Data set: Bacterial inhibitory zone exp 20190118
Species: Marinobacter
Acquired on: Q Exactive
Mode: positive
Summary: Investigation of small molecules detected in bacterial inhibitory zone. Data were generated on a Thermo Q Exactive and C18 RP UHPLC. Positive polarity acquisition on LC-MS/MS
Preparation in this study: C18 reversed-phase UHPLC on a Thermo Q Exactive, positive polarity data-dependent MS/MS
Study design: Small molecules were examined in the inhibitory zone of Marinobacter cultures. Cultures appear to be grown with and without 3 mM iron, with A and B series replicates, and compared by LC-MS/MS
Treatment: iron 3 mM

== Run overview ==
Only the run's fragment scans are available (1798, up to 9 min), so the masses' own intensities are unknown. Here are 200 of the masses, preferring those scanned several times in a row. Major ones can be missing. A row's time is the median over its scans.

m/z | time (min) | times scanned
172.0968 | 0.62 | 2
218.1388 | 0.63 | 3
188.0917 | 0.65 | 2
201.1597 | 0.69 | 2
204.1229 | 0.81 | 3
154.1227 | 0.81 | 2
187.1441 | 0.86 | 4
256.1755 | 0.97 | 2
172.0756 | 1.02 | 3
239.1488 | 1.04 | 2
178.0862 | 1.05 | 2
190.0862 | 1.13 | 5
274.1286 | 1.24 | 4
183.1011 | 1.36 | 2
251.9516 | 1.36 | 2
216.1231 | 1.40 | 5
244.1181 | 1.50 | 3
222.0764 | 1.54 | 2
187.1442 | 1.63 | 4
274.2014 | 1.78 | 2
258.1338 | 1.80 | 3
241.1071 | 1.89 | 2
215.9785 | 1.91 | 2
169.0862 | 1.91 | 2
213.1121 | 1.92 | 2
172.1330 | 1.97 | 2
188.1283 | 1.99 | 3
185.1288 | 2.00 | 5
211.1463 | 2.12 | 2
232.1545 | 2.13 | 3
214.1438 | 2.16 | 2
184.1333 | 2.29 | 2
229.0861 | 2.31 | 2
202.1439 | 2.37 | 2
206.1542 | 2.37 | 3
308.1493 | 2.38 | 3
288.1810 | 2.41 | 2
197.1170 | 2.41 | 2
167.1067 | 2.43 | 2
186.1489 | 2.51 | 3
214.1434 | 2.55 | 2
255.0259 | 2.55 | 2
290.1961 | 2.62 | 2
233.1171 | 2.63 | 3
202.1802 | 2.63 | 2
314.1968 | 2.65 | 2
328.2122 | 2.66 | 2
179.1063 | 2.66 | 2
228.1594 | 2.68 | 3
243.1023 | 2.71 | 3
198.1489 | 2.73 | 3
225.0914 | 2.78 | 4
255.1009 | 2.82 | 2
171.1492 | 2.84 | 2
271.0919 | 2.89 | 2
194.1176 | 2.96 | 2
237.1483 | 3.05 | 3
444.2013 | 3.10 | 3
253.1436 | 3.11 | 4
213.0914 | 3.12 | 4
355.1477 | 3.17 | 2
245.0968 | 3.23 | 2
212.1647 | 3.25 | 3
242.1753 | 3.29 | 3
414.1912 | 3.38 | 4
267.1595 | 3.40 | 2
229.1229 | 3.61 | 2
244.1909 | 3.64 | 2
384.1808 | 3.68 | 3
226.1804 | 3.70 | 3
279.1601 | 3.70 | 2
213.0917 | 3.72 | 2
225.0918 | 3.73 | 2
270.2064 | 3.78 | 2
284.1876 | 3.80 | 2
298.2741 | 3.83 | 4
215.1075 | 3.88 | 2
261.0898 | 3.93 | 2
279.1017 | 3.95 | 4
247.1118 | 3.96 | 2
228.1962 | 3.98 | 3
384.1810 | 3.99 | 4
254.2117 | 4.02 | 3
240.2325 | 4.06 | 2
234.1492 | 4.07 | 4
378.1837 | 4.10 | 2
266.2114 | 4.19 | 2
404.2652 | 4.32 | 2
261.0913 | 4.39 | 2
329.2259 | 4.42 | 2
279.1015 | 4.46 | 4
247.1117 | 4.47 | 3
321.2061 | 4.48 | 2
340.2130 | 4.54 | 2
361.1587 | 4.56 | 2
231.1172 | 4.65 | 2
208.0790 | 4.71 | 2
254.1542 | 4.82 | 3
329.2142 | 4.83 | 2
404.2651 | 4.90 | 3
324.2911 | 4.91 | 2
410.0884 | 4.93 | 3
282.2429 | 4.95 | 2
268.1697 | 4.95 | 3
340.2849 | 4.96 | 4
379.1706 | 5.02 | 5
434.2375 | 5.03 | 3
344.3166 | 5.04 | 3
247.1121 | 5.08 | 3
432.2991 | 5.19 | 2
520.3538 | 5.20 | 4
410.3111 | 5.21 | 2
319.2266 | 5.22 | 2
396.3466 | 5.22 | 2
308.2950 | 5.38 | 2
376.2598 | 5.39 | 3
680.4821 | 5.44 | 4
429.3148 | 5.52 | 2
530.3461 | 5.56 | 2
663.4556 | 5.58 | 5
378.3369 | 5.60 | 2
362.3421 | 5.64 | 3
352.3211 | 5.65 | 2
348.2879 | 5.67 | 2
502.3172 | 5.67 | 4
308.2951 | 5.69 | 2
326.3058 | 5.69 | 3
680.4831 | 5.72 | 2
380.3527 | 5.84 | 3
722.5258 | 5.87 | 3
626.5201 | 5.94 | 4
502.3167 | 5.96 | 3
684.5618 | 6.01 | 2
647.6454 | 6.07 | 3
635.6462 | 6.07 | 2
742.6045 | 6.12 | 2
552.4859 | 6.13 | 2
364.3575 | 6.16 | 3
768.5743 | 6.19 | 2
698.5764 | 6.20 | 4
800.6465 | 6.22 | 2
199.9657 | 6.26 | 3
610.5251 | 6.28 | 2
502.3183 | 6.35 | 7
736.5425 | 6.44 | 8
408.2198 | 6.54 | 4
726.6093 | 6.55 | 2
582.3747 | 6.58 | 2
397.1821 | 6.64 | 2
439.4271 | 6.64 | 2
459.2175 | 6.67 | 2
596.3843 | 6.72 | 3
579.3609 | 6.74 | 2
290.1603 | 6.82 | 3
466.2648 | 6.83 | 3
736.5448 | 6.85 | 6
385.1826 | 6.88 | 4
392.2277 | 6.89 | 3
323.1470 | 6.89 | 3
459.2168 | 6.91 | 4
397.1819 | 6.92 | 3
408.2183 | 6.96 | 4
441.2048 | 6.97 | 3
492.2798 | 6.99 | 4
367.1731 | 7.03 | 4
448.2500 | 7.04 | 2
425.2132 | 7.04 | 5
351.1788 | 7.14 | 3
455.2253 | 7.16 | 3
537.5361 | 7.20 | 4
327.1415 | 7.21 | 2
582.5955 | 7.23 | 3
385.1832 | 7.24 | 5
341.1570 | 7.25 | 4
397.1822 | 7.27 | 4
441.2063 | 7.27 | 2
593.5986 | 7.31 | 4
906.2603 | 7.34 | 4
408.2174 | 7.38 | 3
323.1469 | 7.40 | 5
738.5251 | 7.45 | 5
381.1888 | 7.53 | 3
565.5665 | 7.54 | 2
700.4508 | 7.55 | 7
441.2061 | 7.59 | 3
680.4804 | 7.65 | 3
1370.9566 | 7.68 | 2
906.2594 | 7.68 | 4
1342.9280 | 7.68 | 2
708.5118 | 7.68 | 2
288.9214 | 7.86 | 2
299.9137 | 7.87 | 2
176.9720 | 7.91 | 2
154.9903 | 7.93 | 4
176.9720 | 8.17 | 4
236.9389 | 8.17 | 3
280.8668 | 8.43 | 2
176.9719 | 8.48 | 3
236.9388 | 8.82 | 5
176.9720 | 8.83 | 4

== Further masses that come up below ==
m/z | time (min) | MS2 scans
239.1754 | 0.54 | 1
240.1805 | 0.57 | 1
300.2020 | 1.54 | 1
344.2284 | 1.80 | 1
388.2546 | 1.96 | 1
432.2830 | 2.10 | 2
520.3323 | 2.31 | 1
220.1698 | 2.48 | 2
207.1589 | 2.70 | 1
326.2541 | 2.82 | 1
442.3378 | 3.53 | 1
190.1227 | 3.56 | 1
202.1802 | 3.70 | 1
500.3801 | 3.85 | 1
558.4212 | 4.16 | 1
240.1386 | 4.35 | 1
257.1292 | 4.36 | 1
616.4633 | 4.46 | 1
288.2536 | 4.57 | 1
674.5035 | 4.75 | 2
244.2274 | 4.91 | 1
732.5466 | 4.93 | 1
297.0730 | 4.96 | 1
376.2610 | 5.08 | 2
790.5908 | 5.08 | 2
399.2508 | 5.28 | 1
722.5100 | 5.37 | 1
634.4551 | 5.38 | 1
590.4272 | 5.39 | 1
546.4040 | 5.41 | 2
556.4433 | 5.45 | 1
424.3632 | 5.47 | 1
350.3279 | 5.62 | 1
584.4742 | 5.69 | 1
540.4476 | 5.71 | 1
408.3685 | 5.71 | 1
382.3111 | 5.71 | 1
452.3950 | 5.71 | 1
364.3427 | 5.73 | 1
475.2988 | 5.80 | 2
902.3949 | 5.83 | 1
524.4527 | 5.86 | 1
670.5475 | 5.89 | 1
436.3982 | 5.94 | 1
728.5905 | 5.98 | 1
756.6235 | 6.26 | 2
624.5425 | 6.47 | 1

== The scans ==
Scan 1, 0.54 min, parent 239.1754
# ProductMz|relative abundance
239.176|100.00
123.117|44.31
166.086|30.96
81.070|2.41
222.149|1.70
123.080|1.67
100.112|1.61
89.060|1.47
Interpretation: Tentatively 1-(2,2,6,6-tetramethylpiperidin-4-yl)pyrrolidine-2,5-dione, CC1(C)CC(N2C(=O)CCC2=O)CC(C)(C)N1 (C13H22N2O2, [M+H]+).
Chance of each structure for C13H22N2O2 [M+H]+:
1-(2,2,6,6-tetramethylpiperidin-4-yl)pyrrolidine-2,5-dione, CC1(C)CC(N2C(=O)CCC2=O)CC(C)(C)N1: 0.53
something else: 0.47
Peak formulas, by exact mass:
239.176 precursor
166.086 C9H12NO2+
123.117 C9H15+
81.070 C6H9+

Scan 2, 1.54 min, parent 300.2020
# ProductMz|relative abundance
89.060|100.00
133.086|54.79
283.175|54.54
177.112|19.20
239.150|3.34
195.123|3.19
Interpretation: Best structure, with high confidence: Hexaethylene glycol, OCCOCCOCCOCCOCCOCCO (C12H26O7, [M+NH4]+). Likely class: Organooxygen compounds.
Chance of each structure for C12H26O7 [M+NH4]+:
Hexaethylene glycol, OCCOCCOCCOCCOCCOCCO: 0.95
something else: 0.05
Peak formulas, by exact mass:
283.175 C12H27O7+
133.086 C6H13O3+ from *CCOCCOCCO
89.060 C4H9O2+ from *CCOCCO

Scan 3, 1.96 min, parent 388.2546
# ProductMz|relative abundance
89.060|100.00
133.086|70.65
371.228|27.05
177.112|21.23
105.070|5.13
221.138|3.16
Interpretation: Best structure, with high confidence: Octaethylene glycol, OCCOCCOCCOCCOCCOCCOCCOCCO (C16H34O9, [M+NH4]+). Likely class: Organooxygen compounds.
Chance of each structure for C16H34O9 [M+NH4]+:
Octaethylene glycol, OCCOCCOCCOCCOCCOCCOCCOCCO: 0.91
something else: 0.09
Peak formulas, by exact mass:
371.228 C16H35O9+
177.112 C8H17O4+ from *CCOCCOCCOCCO
133.086 C6H13O3+ from *CCOCCOCCO
105.070 C8H9+
89.060 C4H9O2+ from *CCOCCO

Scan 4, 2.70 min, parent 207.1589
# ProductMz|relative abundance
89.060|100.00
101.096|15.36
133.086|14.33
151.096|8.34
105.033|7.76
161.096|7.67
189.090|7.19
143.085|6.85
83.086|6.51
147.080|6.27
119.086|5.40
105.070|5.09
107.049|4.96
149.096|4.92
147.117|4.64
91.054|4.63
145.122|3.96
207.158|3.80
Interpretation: [M+H]+ of C10H22O4; probably Triethylene glycol monobutyl ether, CCCCOCCOCCOCCO or a near isomer. Likely class: Organooxygen compounds.
Chance of each structure for C10H22O4 [M+H]+:
Triethylene glycol monobutyl ether, CCCCOCCOCCOCCO: 0.27
something else: 0.73
Peak formulas, by exact mass:
207.158 precursor
151.096 C6H15O4+
133.086 C6H13O3+
119.086 C9H11+
105.070 C8H9+
101.096 C6H13O+
91.054 C7H7+
89.060 C4H9O2+
83.086 C6H11+

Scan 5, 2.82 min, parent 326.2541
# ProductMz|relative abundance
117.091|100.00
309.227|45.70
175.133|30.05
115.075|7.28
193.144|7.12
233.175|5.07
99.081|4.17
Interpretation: Tentatively PPG (5), CC(O)COC(C)COC(C)COC(C)COC(C)CO or a related isomer (C15H32O6, [M+NH4]+). Likely class: Organooxygen compounds.
Chance of each structure for C15H32O6 [M+NH4]+:
PPG (5), CC(O)COC(C)COC(C)COC(C)COC(C)CO: 0.33
OCCCOCCCOCCCOCCCOCCCO: 0.22
CC(O)COCC(C)OCC(C)OCC(C)OCC(C)O (in silico): 0.06
CC(O)COC(C)COCC(C)OCC(C)OCC(C)O: 0.04
CC(O)COCC(C)OC(C)COCC(C)OC(C)CO: 0.03
something else: 0.32
Peak formulas, by exact mass:
309.227 C15H33O6+
233.175 C12H25O4+
193.144 C9H21O4+
175.133 C9H19O3+
117.091 C6H13O2+
115.075 C6H11O2+
99.081 C6H11O+

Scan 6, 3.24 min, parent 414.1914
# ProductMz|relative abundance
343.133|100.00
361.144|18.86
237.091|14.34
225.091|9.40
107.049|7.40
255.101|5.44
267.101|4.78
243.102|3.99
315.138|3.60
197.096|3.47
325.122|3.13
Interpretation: Tentatively OCc1cc(CO)c(O)c(Cc2cc(Cc3cccc(CO)c3O)ccc2O)c1 or a related isomer (C23H24O6, [M+NH4]+). Likely class: Benzene and substituted derivatives.
Peak formulas, by exact mass:
361.144 C23H21O4+
343.133 C23H19O3+
267.101 C17H15O3+
255.101 C16H15O3+
237.091 C16H13O2+
225.091 C15H13O2+
107.049 C7H7O+

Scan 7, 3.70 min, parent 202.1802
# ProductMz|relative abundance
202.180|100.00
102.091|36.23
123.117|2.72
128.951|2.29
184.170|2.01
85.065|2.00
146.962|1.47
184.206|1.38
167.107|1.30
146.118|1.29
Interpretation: [M+H]+ of C11H23NO2, probably 4-Hydroxy-1-(2-hydroxyethyl)-2,2,6,6-tetramethylpiperidine, CC1(C)CC(O)CC(C)(C)N1CCO. Likely class: Piperidines.
Chance of each structure for C11H23NO2 [M+H]+:
4-Hydroxy-1-(2-hydroxyethyl)-2,2,6,6-tetramethylpiperidine, CC1(C)CC(O)CC(C)(C)N1CCO: 0.75
1-hydroxy-2,2,6-trimethyl-6-propylpiperidin-4-ol, CCCC1(C)CC(O)CC(C)(C)N1O: 0.03
something else: 0.22
Peak formulas, by exact mass:
202.180 precursor
184.170 C11H22NO+
123.117 C9H15+
102.091 C5H12NO+
85.065 C5H9O+

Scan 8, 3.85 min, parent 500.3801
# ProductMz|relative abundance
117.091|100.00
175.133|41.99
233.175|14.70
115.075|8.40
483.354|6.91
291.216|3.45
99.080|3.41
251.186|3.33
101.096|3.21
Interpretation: [M+NH4]+ of C24H50O9, probably PPG (8), CC(O)COC(C)COC(C)COC(C)COC(C)COC(C)COC(C)COC(C)CO. Likely class: Organooxygen compounds.
Chance of each structure for C24H50O9 [M+NH4]+:
PPG (8), CC(O)COC(C)COC(C)COC(C)COC(C)COC(C)COC(C)COC(C)CO: 0.77
OCCCOCCCOCCCOCCCOCCCOCCCOCCCOCCCO: 0.05
CC(O)COC(C)COC(C)COC(C)COCC(C)OCC(C)OCC(C)OCC(C)O: 0.04
something else: 0.14
Peak formulas, by exact mass:
483.354 C24H51O9+
233.175 C12H25O4+
175.133 C9H19O3+
117.091 C6H13O2+
115.075 C6H11O2+

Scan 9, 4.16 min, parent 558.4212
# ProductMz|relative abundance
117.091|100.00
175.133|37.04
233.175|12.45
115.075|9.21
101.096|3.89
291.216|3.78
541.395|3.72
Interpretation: Tentatively PPG (9), CC(O)COC(C)COC(C)COC(C)COC(C)COC(C)COC(C)COC(C)COC(C)CO (C27H56O10, [M+NH4]+). Likely class: Organooxygen compounds.
Chance of each structure for C27H56O10 [M+NH4]+:
PPG (9), CC(O)COC(C)COC(C)COC(C)COC(C)COC(C)COC(C)COC(C)COC(C)CO: 0.67
something else: 0.33
Peak formulas, by exact mass:
233.175 C12H25O4+
175.133 C9H19O3+
117.091 C6H13O2+
115.075 C6H11O2+

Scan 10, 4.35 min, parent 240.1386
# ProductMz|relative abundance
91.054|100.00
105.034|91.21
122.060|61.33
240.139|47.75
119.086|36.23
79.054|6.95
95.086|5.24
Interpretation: [M+H]+ of C16H17NO, probably N-[(2R)-1-phenylpropan-2-yl]benzamide, CC(Cc1ccccc1)NC(=O)c1ccccc1. Likely class: Benzene and substituted derivatives.
Chance of each structure for C16H17NO [M+H]+:
N-[(2R)-1-phenylpropan-2-yl]benzamide, CC(Cc1ccccc1)NC(=O)c1ccccc1: 0.70
something else: 0.30
Peak formulas, by exact mass:
240.139 precursor
122.060 C7H8NO+ from *NC(=O)c1ccccc1
119.086 C9H11+ from *C(C)Cc1ccccc1
105.034 C7H5O+ benzoyl
95.086 C7H11+
91.054 C7H7+ benzyl/tropylium
79.054 C6H7+ from *c1ccccc1

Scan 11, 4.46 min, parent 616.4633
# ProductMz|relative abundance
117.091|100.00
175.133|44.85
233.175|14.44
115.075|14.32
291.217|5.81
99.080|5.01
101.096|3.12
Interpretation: [M+NH4]+ of C30H62O11: PPG (10), CC(O)COC(C)COC(C)COC(C)COC(C)COC(C)COC(C)COC(C)COC(C)COC(C)CO, or an isomer much like it. Likely class: Organooxygen compounds.
Chance of each structure for C30H62O11 [M+NH4]+:
PPG (10), CC(O)COC(C)COC(C)COC(C)COC(C)COC(C)COC(C)COC(C)COC(C)COC(C)CO: 0.48
CC(O)COC(C)COC(C)COC(C)COC(C)COCC(C)OCC(C)OCC(C)OCC(C)OCC(C)O: 0.10
something else: 0.42
Peak formulas, by exact mass:
291.217 C15H31O5+
233.175 C12H25O4+
175.133 C9H19O3+
117.091 C6H13O2+
115.075 C6H11O2+
99.080 C6H11O+

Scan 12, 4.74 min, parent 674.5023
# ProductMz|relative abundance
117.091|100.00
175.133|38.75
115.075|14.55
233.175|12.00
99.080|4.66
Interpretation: [M+NH4]+ of C33H68O12, probably PPG (11), CC(O)COC(C)COC(C)COC(C)COC(C)COC(C)COC(C)COC(C)COC(C)COC(C)COC(C)CO. Likely class: Organooxygen compounds.
Chance of each structure for C33H68O12 [M+NH4]+:
PPG (11), CC(O)COC(C)COC(C)COC(C)COC(C)COC(C)COC(C)COC(C)COC(C)COC(C)COC(C)CO: 0.71
something else: 0.29
Peak formulas, by exact mass:
233.175 C12H25O4+
175.133 C9H19O3+
117.091 C6H13O2+
115.075 C6H11O2+
99.080 C6H11O+

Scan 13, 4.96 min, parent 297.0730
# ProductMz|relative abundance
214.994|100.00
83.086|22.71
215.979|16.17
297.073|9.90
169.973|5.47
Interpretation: Tentatively N-cyclohexyl-1,3-benzothiazole-2-sulfonamide, O=S(=O)(NC1CCCCC1)c1nc2ccccc2s1 (C13H16N2O2S2, [M+H]+). Likely class: Benzothiazoles.
Chance of each structure for C13H16N2O2S2 [M+H]+:
N-cyclohexyl-1,3-benzothiazole-2-sulfonamide, O=S(=O)(NC1CCCCC1)c1nc2ccccc2s1: 0.58
something else: 0.42
Peak formulas, by exact mass:
297.073 precursor
214.994 C7H7N2O2S2+
169.973 C6H4NOS2+
83.086 C6H11+

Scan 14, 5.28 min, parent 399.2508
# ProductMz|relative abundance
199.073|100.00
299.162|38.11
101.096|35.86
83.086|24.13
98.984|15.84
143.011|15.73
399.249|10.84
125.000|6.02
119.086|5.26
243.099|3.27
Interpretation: [M+H]+ of Tri(butoxyethyl)phosphate (C18H39O7P); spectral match. CCCCOCCOP(=O)(OCCOCCCC)OCCOCCCC. Belongs to Organic acids and derivatives / Organic phosphoric acids and derivatives.
Peak formulas, by exact mass:
399.249 precursor
299.162 C12H28O6P+ from *OP(=O)(OCCOCCCC)OCCOCCCC
243.099 C8H20O6P+
199.073 C6H16O5P+
143.011 C2H8O5P+
125.000 C2H6O4P+
101.096 C6H13O+ from *CCOCCCC
98.984 H4O4P+
83.086 C6H11+

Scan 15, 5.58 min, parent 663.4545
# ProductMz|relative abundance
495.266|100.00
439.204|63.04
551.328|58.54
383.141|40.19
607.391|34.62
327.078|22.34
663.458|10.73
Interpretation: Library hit: Tris(2,4-di-tert-butylphenyl)phosphate; C42H63O4P; [M+H]+; CC(C)(C)c1ccc(OP(=O)(Oc2ccc(C(C)(C)C)cc2C(C)(C)C)Oc2ccc(C(C)(C)C)cc2C(C)(C)C)c(C(C)(C)C)c1. (Organic acids and derivatives / Organic phosphoric acids and derivatives).
Peak formulas, by exact mass:
663.458 precursor
607.391 C38H56O4P+
551.328 C34H48O4P+
495.266 C30H40O4P+
439.204 C26H32O4P+
383.141 C22H24O4P+

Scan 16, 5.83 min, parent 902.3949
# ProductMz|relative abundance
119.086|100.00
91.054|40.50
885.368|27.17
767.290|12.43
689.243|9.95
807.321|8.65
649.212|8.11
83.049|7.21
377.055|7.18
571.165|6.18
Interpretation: [M+NH4]+ of C53H58O8P2, probably CC(C)(c1ccccc1)c1ccc(OP2(=O)OCC3(CO2)COP(=O)(Oc2ccc(C(C)(C)c4ccccc4)cc2C(C)(C)c2ccccc2)OC3)c(C(C)(C)c2ccccc2)c1.
Peak formulas, by exact mass:
885.368 C53H59O8P2+
807.321 C47H53O8P2+
767.290 C44H49O8P2+
689.243 C38H43O8P2+
377.055 C14H19O8P2+
119.086 C9H11+ from *C(C)(C)c1ccccc1
91.054 C7H7+
83.049 C5H7O+

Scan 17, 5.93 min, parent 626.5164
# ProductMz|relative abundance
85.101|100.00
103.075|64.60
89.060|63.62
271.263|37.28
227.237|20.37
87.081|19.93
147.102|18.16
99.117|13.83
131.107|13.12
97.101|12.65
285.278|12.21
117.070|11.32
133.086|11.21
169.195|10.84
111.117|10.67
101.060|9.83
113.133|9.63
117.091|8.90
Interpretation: Tentatively CCCCCCCCCCCCOCC(C)OCC(C)OCC(C)OCC(C)OCC(C)OCCOCCOCCO or a related isomer (C33H68O9, [M+NH4]+). Likely class: Organooxygen compounds.
Chance of each structure for C33H68O9 [M+NH4]+:
CCCCCCCCCCCCOCC(C)OCC(C)OCC(C)OCC(C)OCC(C)OCCOCCOCCO: 0.27
something else: 0.73
Peak formulas, by exact mass:
285.278 C18H37O2+
271.263 C17H35O2+
227.237 C15H31O+
169.195 C12H25+
147.102 C7H15O3+
131.107 C7H15O2+
117.091 C6H13O2+
117.070 C9H9+
113.133 C8H17+
111.117 C8H15+
103.075 C5H11O2+
101.060 C5H9O2+
99.117 C7H15+
97.101 C7H13+
87.081 C5H11O+
85.101 C6H13+

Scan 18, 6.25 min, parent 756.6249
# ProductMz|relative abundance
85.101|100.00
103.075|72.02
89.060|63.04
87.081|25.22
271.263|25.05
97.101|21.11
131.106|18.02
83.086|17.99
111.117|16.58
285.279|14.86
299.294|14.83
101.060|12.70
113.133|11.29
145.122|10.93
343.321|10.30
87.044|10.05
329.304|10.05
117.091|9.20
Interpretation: Tentatively CCCCCCCCCCCCCCOCC(C)OCC(C)OCC(C)OCC(C)OCC(C)OCC(C)OCCOCCOCCOCCO or a related isomer (C40H82O11, [M+NH4]+). Likely class: Organooxygen compounds.
Chance of each structure for C40H82O11 [M+NH4]+:
CCCCCCCCCCCCCCOCC(C)OCC(C)OCC(C)OCC(C)OCC(C)OCC(C)OCCOCCOCCOCCO: 0.18
something else: 0.82
Peak formulas, by exact mass:
343.321 C21H43O3+
329.304 C20H41O3+
299.294 C19H39O2+
285.279 C18H37O2+
271.263 C17H35O2+
145.122 C8H17O2+
131.106 C7H15O2+
117.091 C6H13O2+
113.133 C8H17+
111.117 C8H15+
103.075 C5H11O2+
101.060 C5H9O2+
97.101 C7H13+
87.081 C5H11O+
87.044 C4H7O2+
85.101 C6H13+
83.086 C6H11+

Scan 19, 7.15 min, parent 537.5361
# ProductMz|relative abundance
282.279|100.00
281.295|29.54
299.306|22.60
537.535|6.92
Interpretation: [M+H]+ of C34H68N2O2; probably N-[2-(hexadecanoylamino)ethyl]hexadecanamide, CCCCCCCCCCCCCCCC(=O)NCCNC(=O)CCCCCCCCCCCCCCC or a near isomer. Likely class: Fatty Acyls.
Peak formulas, by exact mass:
537.535 precursor
299.306 C18H39N2O+
282.279 C18H36NO+
281.295 C18H37N2+

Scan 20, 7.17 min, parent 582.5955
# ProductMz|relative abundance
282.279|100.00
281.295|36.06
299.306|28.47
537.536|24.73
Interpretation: Tentatively N-[2-(hexadecanoylamino)ethyl]octadecanamide, CCCCCCCCCCCCCCCCCC(=O)NCCNC(=O)CCCCCCCCCCCCCCC or a related isomer (C36H72N2O2, [M+NH4]+).
Peak formulas, by exact mass:
537.536 C34H69N2O2+
299.306 C18H39N2O+
282.279 C18H36NO+
281.295 C18H37N2+

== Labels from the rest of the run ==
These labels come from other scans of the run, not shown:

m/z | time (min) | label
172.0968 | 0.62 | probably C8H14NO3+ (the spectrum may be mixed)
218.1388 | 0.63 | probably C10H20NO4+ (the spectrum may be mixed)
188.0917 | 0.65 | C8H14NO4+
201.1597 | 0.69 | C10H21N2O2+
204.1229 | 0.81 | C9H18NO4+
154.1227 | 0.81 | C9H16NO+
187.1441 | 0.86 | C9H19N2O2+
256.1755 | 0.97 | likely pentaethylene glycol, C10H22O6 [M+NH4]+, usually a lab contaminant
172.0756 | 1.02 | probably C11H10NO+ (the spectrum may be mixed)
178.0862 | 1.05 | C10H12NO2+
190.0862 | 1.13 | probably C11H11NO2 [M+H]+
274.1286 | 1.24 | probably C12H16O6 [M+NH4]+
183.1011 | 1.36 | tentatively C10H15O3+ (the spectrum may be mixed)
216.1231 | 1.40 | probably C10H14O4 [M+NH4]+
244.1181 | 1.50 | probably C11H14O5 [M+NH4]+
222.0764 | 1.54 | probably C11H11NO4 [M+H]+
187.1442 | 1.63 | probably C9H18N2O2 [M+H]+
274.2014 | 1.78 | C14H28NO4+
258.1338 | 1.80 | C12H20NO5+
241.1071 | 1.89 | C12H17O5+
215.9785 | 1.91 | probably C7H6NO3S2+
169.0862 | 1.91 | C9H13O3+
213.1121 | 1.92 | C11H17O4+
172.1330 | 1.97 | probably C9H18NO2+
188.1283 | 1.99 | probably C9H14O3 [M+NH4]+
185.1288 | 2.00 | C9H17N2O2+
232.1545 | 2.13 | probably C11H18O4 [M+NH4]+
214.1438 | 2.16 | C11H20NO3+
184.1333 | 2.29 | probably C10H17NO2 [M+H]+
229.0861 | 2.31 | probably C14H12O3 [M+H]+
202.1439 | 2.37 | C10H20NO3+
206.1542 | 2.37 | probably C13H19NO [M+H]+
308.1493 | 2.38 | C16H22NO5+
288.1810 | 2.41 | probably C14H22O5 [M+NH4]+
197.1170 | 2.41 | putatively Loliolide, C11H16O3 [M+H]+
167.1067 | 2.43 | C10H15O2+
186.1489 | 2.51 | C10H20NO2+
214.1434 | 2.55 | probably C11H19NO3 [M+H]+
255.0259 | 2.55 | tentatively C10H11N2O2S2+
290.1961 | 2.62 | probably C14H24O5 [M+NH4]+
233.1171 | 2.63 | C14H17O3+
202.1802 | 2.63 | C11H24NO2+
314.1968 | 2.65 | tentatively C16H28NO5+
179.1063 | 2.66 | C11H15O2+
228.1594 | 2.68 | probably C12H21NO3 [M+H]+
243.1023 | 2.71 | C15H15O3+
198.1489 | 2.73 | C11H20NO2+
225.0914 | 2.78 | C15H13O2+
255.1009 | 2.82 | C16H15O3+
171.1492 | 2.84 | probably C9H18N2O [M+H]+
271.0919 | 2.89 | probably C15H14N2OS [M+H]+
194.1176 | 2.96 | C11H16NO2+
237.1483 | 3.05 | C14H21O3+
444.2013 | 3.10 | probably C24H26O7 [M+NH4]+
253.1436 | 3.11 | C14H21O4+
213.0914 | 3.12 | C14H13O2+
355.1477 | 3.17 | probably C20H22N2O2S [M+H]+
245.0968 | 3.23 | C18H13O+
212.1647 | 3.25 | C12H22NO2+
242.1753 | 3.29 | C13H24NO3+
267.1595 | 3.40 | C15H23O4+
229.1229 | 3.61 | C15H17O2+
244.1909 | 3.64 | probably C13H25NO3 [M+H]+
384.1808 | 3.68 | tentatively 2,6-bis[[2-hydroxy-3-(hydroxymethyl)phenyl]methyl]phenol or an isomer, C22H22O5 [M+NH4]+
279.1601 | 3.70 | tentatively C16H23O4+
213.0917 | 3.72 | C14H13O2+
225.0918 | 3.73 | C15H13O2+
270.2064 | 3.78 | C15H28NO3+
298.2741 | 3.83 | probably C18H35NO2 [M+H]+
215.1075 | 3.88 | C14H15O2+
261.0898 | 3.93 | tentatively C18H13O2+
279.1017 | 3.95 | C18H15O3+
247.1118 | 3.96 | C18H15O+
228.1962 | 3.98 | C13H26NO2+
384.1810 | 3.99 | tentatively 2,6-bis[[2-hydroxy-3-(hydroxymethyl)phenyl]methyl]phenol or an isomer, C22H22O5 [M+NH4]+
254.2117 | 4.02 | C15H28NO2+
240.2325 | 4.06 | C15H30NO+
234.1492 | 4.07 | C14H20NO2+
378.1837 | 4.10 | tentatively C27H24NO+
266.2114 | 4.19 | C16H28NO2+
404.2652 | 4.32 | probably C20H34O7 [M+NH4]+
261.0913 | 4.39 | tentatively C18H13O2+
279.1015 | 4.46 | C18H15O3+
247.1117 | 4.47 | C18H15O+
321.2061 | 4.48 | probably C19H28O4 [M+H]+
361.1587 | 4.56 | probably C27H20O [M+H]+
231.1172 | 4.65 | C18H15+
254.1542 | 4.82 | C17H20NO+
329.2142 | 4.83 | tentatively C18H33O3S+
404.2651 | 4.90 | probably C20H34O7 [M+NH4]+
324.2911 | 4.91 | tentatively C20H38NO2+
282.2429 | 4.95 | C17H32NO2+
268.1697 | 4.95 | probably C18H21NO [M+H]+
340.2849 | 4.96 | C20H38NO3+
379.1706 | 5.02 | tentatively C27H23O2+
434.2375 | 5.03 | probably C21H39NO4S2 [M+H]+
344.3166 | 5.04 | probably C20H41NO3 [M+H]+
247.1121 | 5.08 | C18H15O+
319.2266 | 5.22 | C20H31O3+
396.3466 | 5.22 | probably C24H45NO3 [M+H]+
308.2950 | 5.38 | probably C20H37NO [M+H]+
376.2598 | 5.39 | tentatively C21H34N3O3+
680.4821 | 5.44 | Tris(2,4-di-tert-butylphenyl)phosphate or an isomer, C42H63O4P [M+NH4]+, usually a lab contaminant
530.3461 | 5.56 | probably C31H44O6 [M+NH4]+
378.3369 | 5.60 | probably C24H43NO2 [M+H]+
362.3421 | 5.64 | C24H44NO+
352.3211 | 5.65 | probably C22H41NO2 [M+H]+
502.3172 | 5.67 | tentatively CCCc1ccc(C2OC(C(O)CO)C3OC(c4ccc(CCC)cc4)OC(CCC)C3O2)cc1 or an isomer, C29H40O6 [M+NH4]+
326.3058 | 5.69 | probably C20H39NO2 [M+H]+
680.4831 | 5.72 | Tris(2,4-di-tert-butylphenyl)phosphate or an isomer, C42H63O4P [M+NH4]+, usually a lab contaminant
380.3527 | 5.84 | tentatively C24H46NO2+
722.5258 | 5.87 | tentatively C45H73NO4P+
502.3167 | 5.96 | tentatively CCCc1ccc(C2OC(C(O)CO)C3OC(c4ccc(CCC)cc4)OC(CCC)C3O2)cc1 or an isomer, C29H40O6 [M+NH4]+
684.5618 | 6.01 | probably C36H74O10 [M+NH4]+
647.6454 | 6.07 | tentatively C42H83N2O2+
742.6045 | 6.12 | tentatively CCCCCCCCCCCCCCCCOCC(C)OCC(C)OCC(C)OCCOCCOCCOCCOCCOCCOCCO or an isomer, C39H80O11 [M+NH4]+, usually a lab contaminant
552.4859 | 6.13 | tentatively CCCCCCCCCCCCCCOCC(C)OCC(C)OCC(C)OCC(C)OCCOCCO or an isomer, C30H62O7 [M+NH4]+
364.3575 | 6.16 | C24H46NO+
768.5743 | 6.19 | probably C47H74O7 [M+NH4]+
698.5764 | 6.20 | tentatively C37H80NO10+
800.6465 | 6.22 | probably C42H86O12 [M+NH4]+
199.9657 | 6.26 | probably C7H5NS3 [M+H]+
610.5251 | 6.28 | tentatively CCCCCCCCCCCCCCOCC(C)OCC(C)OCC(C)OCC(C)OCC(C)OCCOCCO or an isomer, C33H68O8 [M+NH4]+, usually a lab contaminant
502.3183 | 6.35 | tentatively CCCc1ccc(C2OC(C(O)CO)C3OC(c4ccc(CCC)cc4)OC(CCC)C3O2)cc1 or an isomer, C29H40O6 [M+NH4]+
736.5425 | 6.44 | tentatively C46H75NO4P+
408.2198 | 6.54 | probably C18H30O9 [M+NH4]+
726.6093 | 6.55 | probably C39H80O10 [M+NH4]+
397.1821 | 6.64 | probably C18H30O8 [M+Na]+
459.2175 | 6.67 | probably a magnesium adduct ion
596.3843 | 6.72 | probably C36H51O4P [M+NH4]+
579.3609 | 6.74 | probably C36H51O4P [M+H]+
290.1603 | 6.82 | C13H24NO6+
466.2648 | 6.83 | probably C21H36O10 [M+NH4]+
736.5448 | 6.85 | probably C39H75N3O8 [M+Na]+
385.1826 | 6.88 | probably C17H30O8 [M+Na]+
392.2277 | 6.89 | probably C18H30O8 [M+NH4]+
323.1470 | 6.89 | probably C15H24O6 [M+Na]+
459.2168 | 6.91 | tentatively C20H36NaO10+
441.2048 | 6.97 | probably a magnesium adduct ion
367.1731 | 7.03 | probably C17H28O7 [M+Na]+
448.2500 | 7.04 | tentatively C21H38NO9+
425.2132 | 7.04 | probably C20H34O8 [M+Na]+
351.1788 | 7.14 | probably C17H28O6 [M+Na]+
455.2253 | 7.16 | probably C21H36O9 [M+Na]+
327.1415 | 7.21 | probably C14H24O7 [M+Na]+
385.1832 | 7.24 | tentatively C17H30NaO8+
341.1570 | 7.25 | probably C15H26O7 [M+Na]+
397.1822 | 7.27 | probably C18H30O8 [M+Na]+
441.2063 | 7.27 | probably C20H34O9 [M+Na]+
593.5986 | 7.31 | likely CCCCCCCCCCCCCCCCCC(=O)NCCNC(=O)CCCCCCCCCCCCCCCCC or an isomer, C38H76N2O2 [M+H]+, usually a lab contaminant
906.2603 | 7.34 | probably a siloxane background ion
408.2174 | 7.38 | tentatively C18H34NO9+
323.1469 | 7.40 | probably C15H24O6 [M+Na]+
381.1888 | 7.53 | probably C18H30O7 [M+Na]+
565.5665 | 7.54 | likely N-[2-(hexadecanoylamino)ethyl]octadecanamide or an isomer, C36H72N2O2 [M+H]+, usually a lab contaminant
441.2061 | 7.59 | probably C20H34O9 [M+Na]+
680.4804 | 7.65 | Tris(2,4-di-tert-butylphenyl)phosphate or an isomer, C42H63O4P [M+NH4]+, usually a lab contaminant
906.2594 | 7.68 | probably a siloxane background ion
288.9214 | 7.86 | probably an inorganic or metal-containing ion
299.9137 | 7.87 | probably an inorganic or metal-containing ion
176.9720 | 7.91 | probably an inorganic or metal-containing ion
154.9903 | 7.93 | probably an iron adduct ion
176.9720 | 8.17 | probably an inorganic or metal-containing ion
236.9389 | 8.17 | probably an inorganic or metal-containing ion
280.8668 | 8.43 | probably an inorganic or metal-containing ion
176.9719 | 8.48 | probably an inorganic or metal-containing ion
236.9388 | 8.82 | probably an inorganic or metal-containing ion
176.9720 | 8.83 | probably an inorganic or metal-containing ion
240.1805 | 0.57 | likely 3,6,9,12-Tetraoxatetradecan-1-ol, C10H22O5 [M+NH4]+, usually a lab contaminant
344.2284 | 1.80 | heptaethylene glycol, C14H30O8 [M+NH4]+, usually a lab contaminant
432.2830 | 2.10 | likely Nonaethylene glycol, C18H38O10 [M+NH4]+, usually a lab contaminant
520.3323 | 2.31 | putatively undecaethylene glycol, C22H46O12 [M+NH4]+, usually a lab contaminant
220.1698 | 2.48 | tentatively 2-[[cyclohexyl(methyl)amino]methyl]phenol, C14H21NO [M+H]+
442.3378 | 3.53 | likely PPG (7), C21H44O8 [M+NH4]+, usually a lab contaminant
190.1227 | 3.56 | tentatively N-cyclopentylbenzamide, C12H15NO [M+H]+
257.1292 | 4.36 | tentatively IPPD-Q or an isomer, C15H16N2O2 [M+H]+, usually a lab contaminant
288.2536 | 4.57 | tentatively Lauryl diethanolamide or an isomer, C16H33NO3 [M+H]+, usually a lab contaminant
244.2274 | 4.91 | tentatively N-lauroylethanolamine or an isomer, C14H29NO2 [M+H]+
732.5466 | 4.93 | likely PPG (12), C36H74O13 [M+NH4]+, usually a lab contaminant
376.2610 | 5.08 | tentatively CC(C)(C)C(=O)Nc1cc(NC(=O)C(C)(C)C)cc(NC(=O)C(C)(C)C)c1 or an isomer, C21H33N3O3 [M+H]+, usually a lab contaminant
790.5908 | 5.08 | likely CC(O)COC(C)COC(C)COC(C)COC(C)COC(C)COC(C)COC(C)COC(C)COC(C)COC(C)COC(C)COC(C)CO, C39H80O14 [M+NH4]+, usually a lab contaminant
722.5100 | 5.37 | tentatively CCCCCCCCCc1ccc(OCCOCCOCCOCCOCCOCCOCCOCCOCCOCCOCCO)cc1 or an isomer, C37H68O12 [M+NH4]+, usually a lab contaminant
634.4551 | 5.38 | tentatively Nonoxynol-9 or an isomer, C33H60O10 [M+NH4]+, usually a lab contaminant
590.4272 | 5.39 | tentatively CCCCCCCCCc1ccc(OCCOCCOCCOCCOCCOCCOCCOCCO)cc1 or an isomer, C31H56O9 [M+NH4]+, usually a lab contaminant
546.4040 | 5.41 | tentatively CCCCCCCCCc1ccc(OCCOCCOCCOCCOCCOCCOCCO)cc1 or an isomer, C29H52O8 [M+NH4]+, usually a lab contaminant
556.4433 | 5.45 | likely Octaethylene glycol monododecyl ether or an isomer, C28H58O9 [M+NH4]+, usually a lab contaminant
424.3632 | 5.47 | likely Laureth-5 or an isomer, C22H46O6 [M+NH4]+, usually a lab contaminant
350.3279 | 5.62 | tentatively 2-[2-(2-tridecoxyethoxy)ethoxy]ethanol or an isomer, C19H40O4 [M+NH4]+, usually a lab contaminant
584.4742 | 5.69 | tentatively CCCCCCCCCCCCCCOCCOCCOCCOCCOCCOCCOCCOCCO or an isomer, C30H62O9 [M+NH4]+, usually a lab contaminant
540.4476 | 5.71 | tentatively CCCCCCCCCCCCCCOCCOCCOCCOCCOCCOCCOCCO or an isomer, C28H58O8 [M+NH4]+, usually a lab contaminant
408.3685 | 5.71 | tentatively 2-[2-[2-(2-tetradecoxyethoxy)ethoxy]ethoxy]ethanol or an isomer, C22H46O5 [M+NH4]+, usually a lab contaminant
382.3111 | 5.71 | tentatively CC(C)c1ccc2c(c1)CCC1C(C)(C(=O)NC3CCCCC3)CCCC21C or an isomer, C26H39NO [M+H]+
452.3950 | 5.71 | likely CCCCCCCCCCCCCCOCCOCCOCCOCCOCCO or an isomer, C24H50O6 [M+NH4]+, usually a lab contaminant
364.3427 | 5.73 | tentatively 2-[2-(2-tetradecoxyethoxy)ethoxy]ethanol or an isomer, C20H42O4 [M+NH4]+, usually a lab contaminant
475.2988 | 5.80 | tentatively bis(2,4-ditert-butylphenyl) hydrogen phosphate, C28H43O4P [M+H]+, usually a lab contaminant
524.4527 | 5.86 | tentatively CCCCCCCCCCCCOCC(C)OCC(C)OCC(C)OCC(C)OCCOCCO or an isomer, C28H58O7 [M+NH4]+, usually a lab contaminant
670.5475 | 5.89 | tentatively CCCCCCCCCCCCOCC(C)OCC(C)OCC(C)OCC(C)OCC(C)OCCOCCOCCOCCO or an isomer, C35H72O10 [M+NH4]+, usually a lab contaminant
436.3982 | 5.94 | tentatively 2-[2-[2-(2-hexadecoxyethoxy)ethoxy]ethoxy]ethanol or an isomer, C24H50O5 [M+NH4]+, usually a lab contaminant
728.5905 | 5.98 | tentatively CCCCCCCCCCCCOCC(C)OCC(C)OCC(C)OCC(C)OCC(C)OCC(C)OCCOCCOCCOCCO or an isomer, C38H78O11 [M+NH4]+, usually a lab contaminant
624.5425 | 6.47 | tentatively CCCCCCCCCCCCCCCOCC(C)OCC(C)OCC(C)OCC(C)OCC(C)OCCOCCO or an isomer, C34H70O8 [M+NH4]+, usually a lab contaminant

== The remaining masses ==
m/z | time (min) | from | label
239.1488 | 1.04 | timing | probably [M+H]+ of the molecule that gives 256.1755 (likely pentaethylene glycol), usually a lab contaminant
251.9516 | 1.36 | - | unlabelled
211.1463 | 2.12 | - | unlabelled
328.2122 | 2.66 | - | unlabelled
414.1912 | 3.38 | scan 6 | tentatively OCc1cc(CO)c(O)c(Cc2cc(Cc3cccc(CO)c3O)ccc2O)c1 or an isomer, C23H24O6 [M+NH4]+
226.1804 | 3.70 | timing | probably [M+H-H2O]+ of the molecule that gives 244.1909 (C13H25NO3)
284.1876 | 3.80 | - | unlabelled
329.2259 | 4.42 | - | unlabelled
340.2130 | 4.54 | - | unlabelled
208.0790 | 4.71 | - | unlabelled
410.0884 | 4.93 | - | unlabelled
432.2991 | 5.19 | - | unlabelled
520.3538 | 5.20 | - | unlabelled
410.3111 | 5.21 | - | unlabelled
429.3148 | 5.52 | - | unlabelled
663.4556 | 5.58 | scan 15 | putatively Tris(2,4-di-tert-butylphenyl)phosphate, C42H63O4P [M+H]+, usually a lab contaminant
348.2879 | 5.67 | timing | probably [M+Na]+ of the molecule that gives 326.3058 (C20H39NO2)
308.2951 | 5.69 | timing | probably [M+H-H2O]+ of the molecule that gives 326.3058 (C20H39NO2)
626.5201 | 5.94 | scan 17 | tentatively CCCCCCCCCCCCOCC(C)OCC(C)OCC(C)OCC(C)OCC(C)OCCOCCOCCO or an isomer, C33H68O9 [M+NH4]+, usually a lab contaminant
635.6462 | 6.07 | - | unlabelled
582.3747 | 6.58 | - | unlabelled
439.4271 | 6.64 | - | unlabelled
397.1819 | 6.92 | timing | probably [M+Na]+ of the molecule that gives 392.2277 (C18H30O8)
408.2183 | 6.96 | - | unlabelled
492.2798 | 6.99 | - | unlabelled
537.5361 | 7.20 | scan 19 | likely N-[2-(hexadecanoylamino)ethyl]hexadecanamide or an isomer, C34H68N2O2 [M+H]+, usually a lab contaminant
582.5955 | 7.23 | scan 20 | tentatively N-[2-(hexadecanoylamino)ethyl]octadecanamide or an isomer, C36H72N2O2 [M+NH4]+, usually a lab contaminant
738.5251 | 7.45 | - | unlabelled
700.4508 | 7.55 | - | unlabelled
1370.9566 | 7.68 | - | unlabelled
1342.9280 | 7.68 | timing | probably [2M+NH4]+ of the molecule that gives 680.4804 (Tris(2,4-di-tert-butylphenyl)phosphate or an isomer), usually a lab contaminant
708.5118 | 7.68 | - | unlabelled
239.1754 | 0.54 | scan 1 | tentatively 1-(2,2,6,6-tetramethylpiperidin-4-yl)pyrrolidine-2,5-dione, C13H22N2O2 [M+H]+, usually a lab contaminant
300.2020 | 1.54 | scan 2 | Hexaethylene glycol, C12H26O7 [M+NH4]+, usually a lab contaminant
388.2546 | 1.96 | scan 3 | Octaethylene glycol, C16H34O9 [M+NH4]+, usually a lab contaminant
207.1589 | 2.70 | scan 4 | likely Triethylene glycol monobutyl ether or an isomer, C10H22O4 [M+H]+, usually a lab contaminant
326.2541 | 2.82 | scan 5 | tentatively PPG (5) or an isomer, C15H32O6 [M+NH4]+, usually a lab contaminant
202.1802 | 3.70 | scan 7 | likely 4-Hydroxy-1-(2-hydroxyethyl)-2,2,6,6-tetramethylpiperidine, C11H23NO2 [M+H]+, usually a lab contaminant
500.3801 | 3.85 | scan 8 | likely PPG (8), C24H50O9 [M+NH4]+, usually a lab contaminant
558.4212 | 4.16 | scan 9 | tentatively PPG (9), C27H56O10 [M+NH4]+, usually a lab contaminant
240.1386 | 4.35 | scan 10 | likely N-[(2R)-1-phenylpropan-2-yl]benzamide, C16H17NO [M+H]+
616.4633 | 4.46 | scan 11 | PPG (10) or an isomer, C30H62O11 [M+NH4]+, usually a lab contaminant
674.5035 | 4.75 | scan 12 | likely PPG (11), C33H68O12 [M+NH4]+, usually a lab contaminant
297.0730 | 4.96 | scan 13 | tentatively N-cyclohexyl-1,3-benzothiazole-2-sulfonamide, C13H16N2O2S2 [M+H]+, usually a lab contaminant
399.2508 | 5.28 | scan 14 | putatively Tri(butoxyethyl)phosphate, C18H39O7P [M+H]+, usually a lab contaminant
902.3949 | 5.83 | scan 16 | likely CC(C)(c1ccccc1)c1ccc(OP2(=O)OCC3(CO2)COP(=O)(Oc2ccc(C(C)(C)c4ccccc4)cc2C(C)(C)c2ccccc2)OC3)c(C(C)(C)c2ccccc2)c1, C53H58O8P2 [M+NH4]+, usually a lab contaminant
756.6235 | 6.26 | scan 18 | tentatively CCCCCCCCCCCCCCOCC(C)OCC(C)OCC(C)OCC(C)OCC(C)OCC(C)OCCOCCOCCOCCO or an isomer, C40H82O11 [M+NH4]+, usually a lab contaminant

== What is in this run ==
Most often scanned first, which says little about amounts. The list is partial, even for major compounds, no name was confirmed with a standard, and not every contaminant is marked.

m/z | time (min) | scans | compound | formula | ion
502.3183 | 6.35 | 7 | tentatively CCCc1ccc(C2OC(C(O)CO)C3OC(c4ccc(CCC)cc4)OC(CCC)C3O2)cc1 or an isomer | C29H40O6 | [M+NH4]+
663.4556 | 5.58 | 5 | putatively Tris(2,4-di-tert-butylphenyl)phosphate, usually a lab contaminant | C42H63O4P | [M+H]+
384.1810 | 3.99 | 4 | tentatively 2,6-bis[[2-hydroxy-3-(hydroxymethyl)phenyl]methyl]phenol or an isomer | C22H22O5 | [M+NH4]+
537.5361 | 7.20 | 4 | likely N-[2-(hexadecanoylamino)ethyl]hexadecanamide or an isomer, usually a lab contaminant | C34H68N2O2 | [M+H]+
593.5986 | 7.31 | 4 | likely CCCCCCCCCCCCCCCCCC(=O)NCCNC(=O)CCCCCCCCCCCCCCCCC or an isomer, usually a lab contaminant | C38H76N2O2 | [M+H]+
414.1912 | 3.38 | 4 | tentatively OCc1cc(CO)c(O)c(Cc2cc(Cc3cccc(CO)c3O)ccc2O)c1 or an isomer | C23H24O6 | [M+NH4]+
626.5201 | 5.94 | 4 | tentatively CCCCCCCCCCCCOCC(C)OCC(C)OCC(C)OCC(C)OCC(C)OCCOCCOCCO or an isomer, usually a lab contaminant | C33H68O9 | [M+NH4]+
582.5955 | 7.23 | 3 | tentatively N-[2-(hexadecanoylamino)ethyl]octadecanamide or an isomer, usually a lab contaminant | C36H72N2O2 | [M+NH4]+
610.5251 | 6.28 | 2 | tentatively CCCCCCCCCCCCCCOCC(C)OCC(C)OCC(C)OCC(C)OCC(C)OCCOCCO or an isomer, usually a lab contaminant | C33H68O8 | [M+NH4]+
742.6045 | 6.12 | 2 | tentatively CCCCCCCCCCCCCCCCOCC(C)OCC(C)OCC(C)OCCOCCOCCOCCOCCOCCOCCO or an isomer, usually a lab contaminant | C39H80O11 | [M+NH4]+
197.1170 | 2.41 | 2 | putatively Loliolide | C11H16O3 | [M+H]+
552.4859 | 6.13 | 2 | tentatively CCCCCCCCCCCCCCOCC(C)OCC(C)OCC(C)OCC(C)OCCOCCO or an isomer | C30H62O7 | [M+NH4]+
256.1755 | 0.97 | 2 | likely pentaethylene glycol, usually a lab contaminant | C10H22O6 | [M+NH4]+
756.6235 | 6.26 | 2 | tentatively CCCCCCCCCCCCCCOCC(C)OCC(C)OCC(C)OCC(C)OCC(C)OCC(C)OCCOCCOCCOCCO or an isomer, usually a lab contaminant | C40H82O11 | [M+NH4]+
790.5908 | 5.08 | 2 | likely CC(O)COC(C)COC(C)COC(C)COC(C)COC(C)COC(C)COC(C)COC(C)COC(C)COC(C)COC(C)COC(C)CO, usually a lab contaminant | C39H80O14 | [M+NH4]+
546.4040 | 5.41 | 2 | tentatively CCCCCCCCCc1ccc(OCCOCCOCCOCCOCCOCCOCCO)cc1 or an isomer, usually a lab contaminant | C29H52O8 | [M+NH4]+
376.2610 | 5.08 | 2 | tentatively CC(C)(C)C(=O)Nc1cc(NC(=O)C(C)(C)C)cc(NC(=O)C(C)(C)C)c1 or an isomer, usually a lab contaminant | C21H33N3O3 | [M+H]+
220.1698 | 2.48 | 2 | tentatively 2-[[cyclohexyl(methyl)amino]methyl]phenol | C14H21NO | [M+H]+
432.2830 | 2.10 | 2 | likely Nonaethylene glycol, usually a lab contaminant | C18H38O10 | [M+NH4]+
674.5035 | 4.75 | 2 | likely PPG (11), usually a lab contaminant | C33H68O12 | [M+NH4]+
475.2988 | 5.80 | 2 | tentatively bis(2,4-ditert-butylphenyl) hydrogen phosphate, usually a lab contaminant | C28H43O4P | [M+H]+
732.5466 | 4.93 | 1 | likely PPG (12), usually a lab contaminant | C36H74O13 | [M+NH4]+
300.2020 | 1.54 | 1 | Hexaethylene glycol, usually a lab contaminant | C12H26O7 | [M+NH4]+
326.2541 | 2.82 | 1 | tentatively PPG (5) or an isomer, usually a lab contaminant | C15H32O6 | [M+NH4]+
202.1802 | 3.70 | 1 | likely 4-Hydroxy-1-(2-hydroxyethyl)-2,2,6,6-tetramethylpiperidine, usually a lab contaminant | C11H23NO2 | [M+H]+
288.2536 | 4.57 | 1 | tentatively Lauryl diethanolamide or an isomer, usually a lab contaminant | C16H33NO3 | [M+H]+
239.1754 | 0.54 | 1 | tentatively 1-(2,2,6,6-tetramethylpiperidin-4-yl)pyrrolidine-2,5-dione, usually a lab contaminant | C13H22N2O2 | [M+H]+
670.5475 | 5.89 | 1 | tentatively CCCCCCCCCCCCOCC(C)OCC(C)OCC(C)OCC(C)OCC(C)OCCOCCOCCOCCO or an isomer, usually a lab contaminant | C35H72O10 | [M+NH4]+
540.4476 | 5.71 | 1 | tentatively CCCCCCCCCCCCCCOCCOCCOCCOCCOCCOCCOCCO or an isomer, usually a lab contaminant | C28H58O8 | [M+NH4]+
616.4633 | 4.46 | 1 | PPG (10) or an isomer, usually a lab contaminant | C30H62O11 | [M+NH4]+
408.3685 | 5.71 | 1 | tentatively 2-[2-[2-(2-tetradecoxyethoxy)ethoxy]ethoxy]ethanol or an isomer, usually a lab contaminant | C22H46O5 | [M+NH4]+
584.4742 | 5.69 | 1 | tentatively CCCCCCCCCCCCCCOCCOCCOCCOCCOCCOCCOCCOCCO or an isomer, usually a lab contaminant | C30H62O9 | [M+NH4]+
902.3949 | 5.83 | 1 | likely CC(C)(c1ccccc1)c1ccc(OP2(=O)OCC3(CO2)COP(=O)(Oc2ccc(C(C)(C)c4ccccc4)cc2C(C)(C)c2ccccc2)OC3)c(C(C)(C)c2ccccc2)c1, usually a lab contaminant | C53H58O8P2 | [M+NH4]+
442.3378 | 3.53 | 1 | likely PPG (7), usually a lab contaminant | C21H44O8 | [M+NH4]+
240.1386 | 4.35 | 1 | likely N-[(2R)-1-phenylpropan-2-yl]benzamide | C16H17NO | [M+H]+
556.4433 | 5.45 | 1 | likely Octaethylene glycol monododecyl ether or an isomer, usually a lab contaminant | C28H58O9 | [M+NH4]+
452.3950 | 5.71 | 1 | likely CCCCCCCCCCCCCCOCCOCCOCCOCCOCCO or an isomer, usually a lab contaminant | C24H50O6 | [M+NH4]+
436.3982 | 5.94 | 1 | tentatively 2-[2-[2-(2-hexadecoxyethoxy)ethoxy]ethoxy]ethanol or an isomer, usually a lab contaminant | C24H50O5 | [M+NH4]+
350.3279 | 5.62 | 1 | tentatively 2-[2-(2-tridecoxyethoxy)ethoxy]ethanol or an isomer, usually a lab contaminant | C19H40O4 | [M+NH4]+
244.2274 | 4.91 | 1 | tentatively N-lauroylethanolamine or an isomer | C14H29NO2 | [M+H]+
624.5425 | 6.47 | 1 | tentatively CCCCCCCCCCCCCCCOCC(C)OCC(C)OCC(C)OCC(C)OCC(C)OCCOCCO or an isomer, usually a lab contaminant | C34H70O8 | [M+NH4]+
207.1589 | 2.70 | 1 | likely Triethylene glycol monobutyl ether or an isomer, usually a lab contaminant | C10H22O4 | [M+H]+
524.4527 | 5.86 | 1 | tentatively CCCCCCCCCCCCOCC(C)OCC(C)OCC(C)OCC(C)OCCOCCO or an isomer, usually a lab contaminant | C28H58O7 | [M+NH4]+
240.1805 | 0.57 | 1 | likely 3,6,9,12-Tetraoxatetradecan-1-ol, usually a lab contaminant | C10H22O5 | [M+NH4]+
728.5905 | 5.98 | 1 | tentatively CCCCCCCCCCCCOCC(C)OCC(C)OCC(C)OCC(C)OCC(C)OCC(C)OCCOCCOCCOCCO or an isomer, usually a lab contaminant | C38H78O11 | [M+NH4]+
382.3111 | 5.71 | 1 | tentatively CC(C)c1ccc2c(c1)CCC1C(C)(C(=O)NC3CCCCC3)CCCC21C or an isomer | C26H39NO | [M+H]+
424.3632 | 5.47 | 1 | likely Laureth-5 or an isomer, usually a lab contaminant | C22H46O6 | [M+NH4]+
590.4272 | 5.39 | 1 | tentatively CCCCCCCCCc1ccc(OCCOCCOCCOCCOCCOCCOCCOCCO)cc1 or an isomer, usually a lab contaminant | C31H56O9 | [M+NH4]+
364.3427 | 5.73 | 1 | tentatively 2-[2-(2-tetradecoxyethoxy)ethoxy]ethanol or an isomer, usually a lab contaminant | C20H42O4 | [M+NH4]+
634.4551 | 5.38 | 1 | tentatively Nonoxynol-9 or an isomer, usually a lab contaminant | C33H60O10 | [M+NH4]+
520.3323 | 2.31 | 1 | putatively undecaethylene glycol, usually a lab contaminant | C22H46O12 | [M+NH4]+
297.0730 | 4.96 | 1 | tentatively N-cyclohexyl-1,3-benzothiazole-2-sulfonamide, usually a lab contaminant | C13H16N2O2S2 | [M+H]+
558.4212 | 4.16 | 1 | tentatively PPG (9), usually a lab contaminant | C27H56O10 | [M+NH4]+
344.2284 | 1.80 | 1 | heptaethylene glycol, usually a lab contaminant | C14H30O8 | [M+NH4]+
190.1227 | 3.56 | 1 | tentatively N-cyclopentylbenzamide | C12H15NO | [M+H]+
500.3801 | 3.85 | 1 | likely PPG (8), usually a lab contaminant | C24H50O9 | [M+NH4]+
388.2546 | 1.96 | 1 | Octaethylene glycol, usually a lab contaminant | C16H34O9 | [M+NH4]+
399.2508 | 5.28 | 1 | putatively Tri(butoxyethyl)phosphate, usually a lab contaminant | C18H39O7P | [M+H]+
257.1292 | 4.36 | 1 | tentatively IPPD-Q or an isomer, usually a lab contaminant | C15H16N2O2 | [M+H]+
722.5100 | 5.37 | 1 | tentatively CCCCCCCCCc1ccc(OCCOCCOCCOCCOCCOCCOCCOCCOCCOCCOCCO)cc1 or an isomer, usually a lab contaminant | C37H68O12 | [M+NH4]+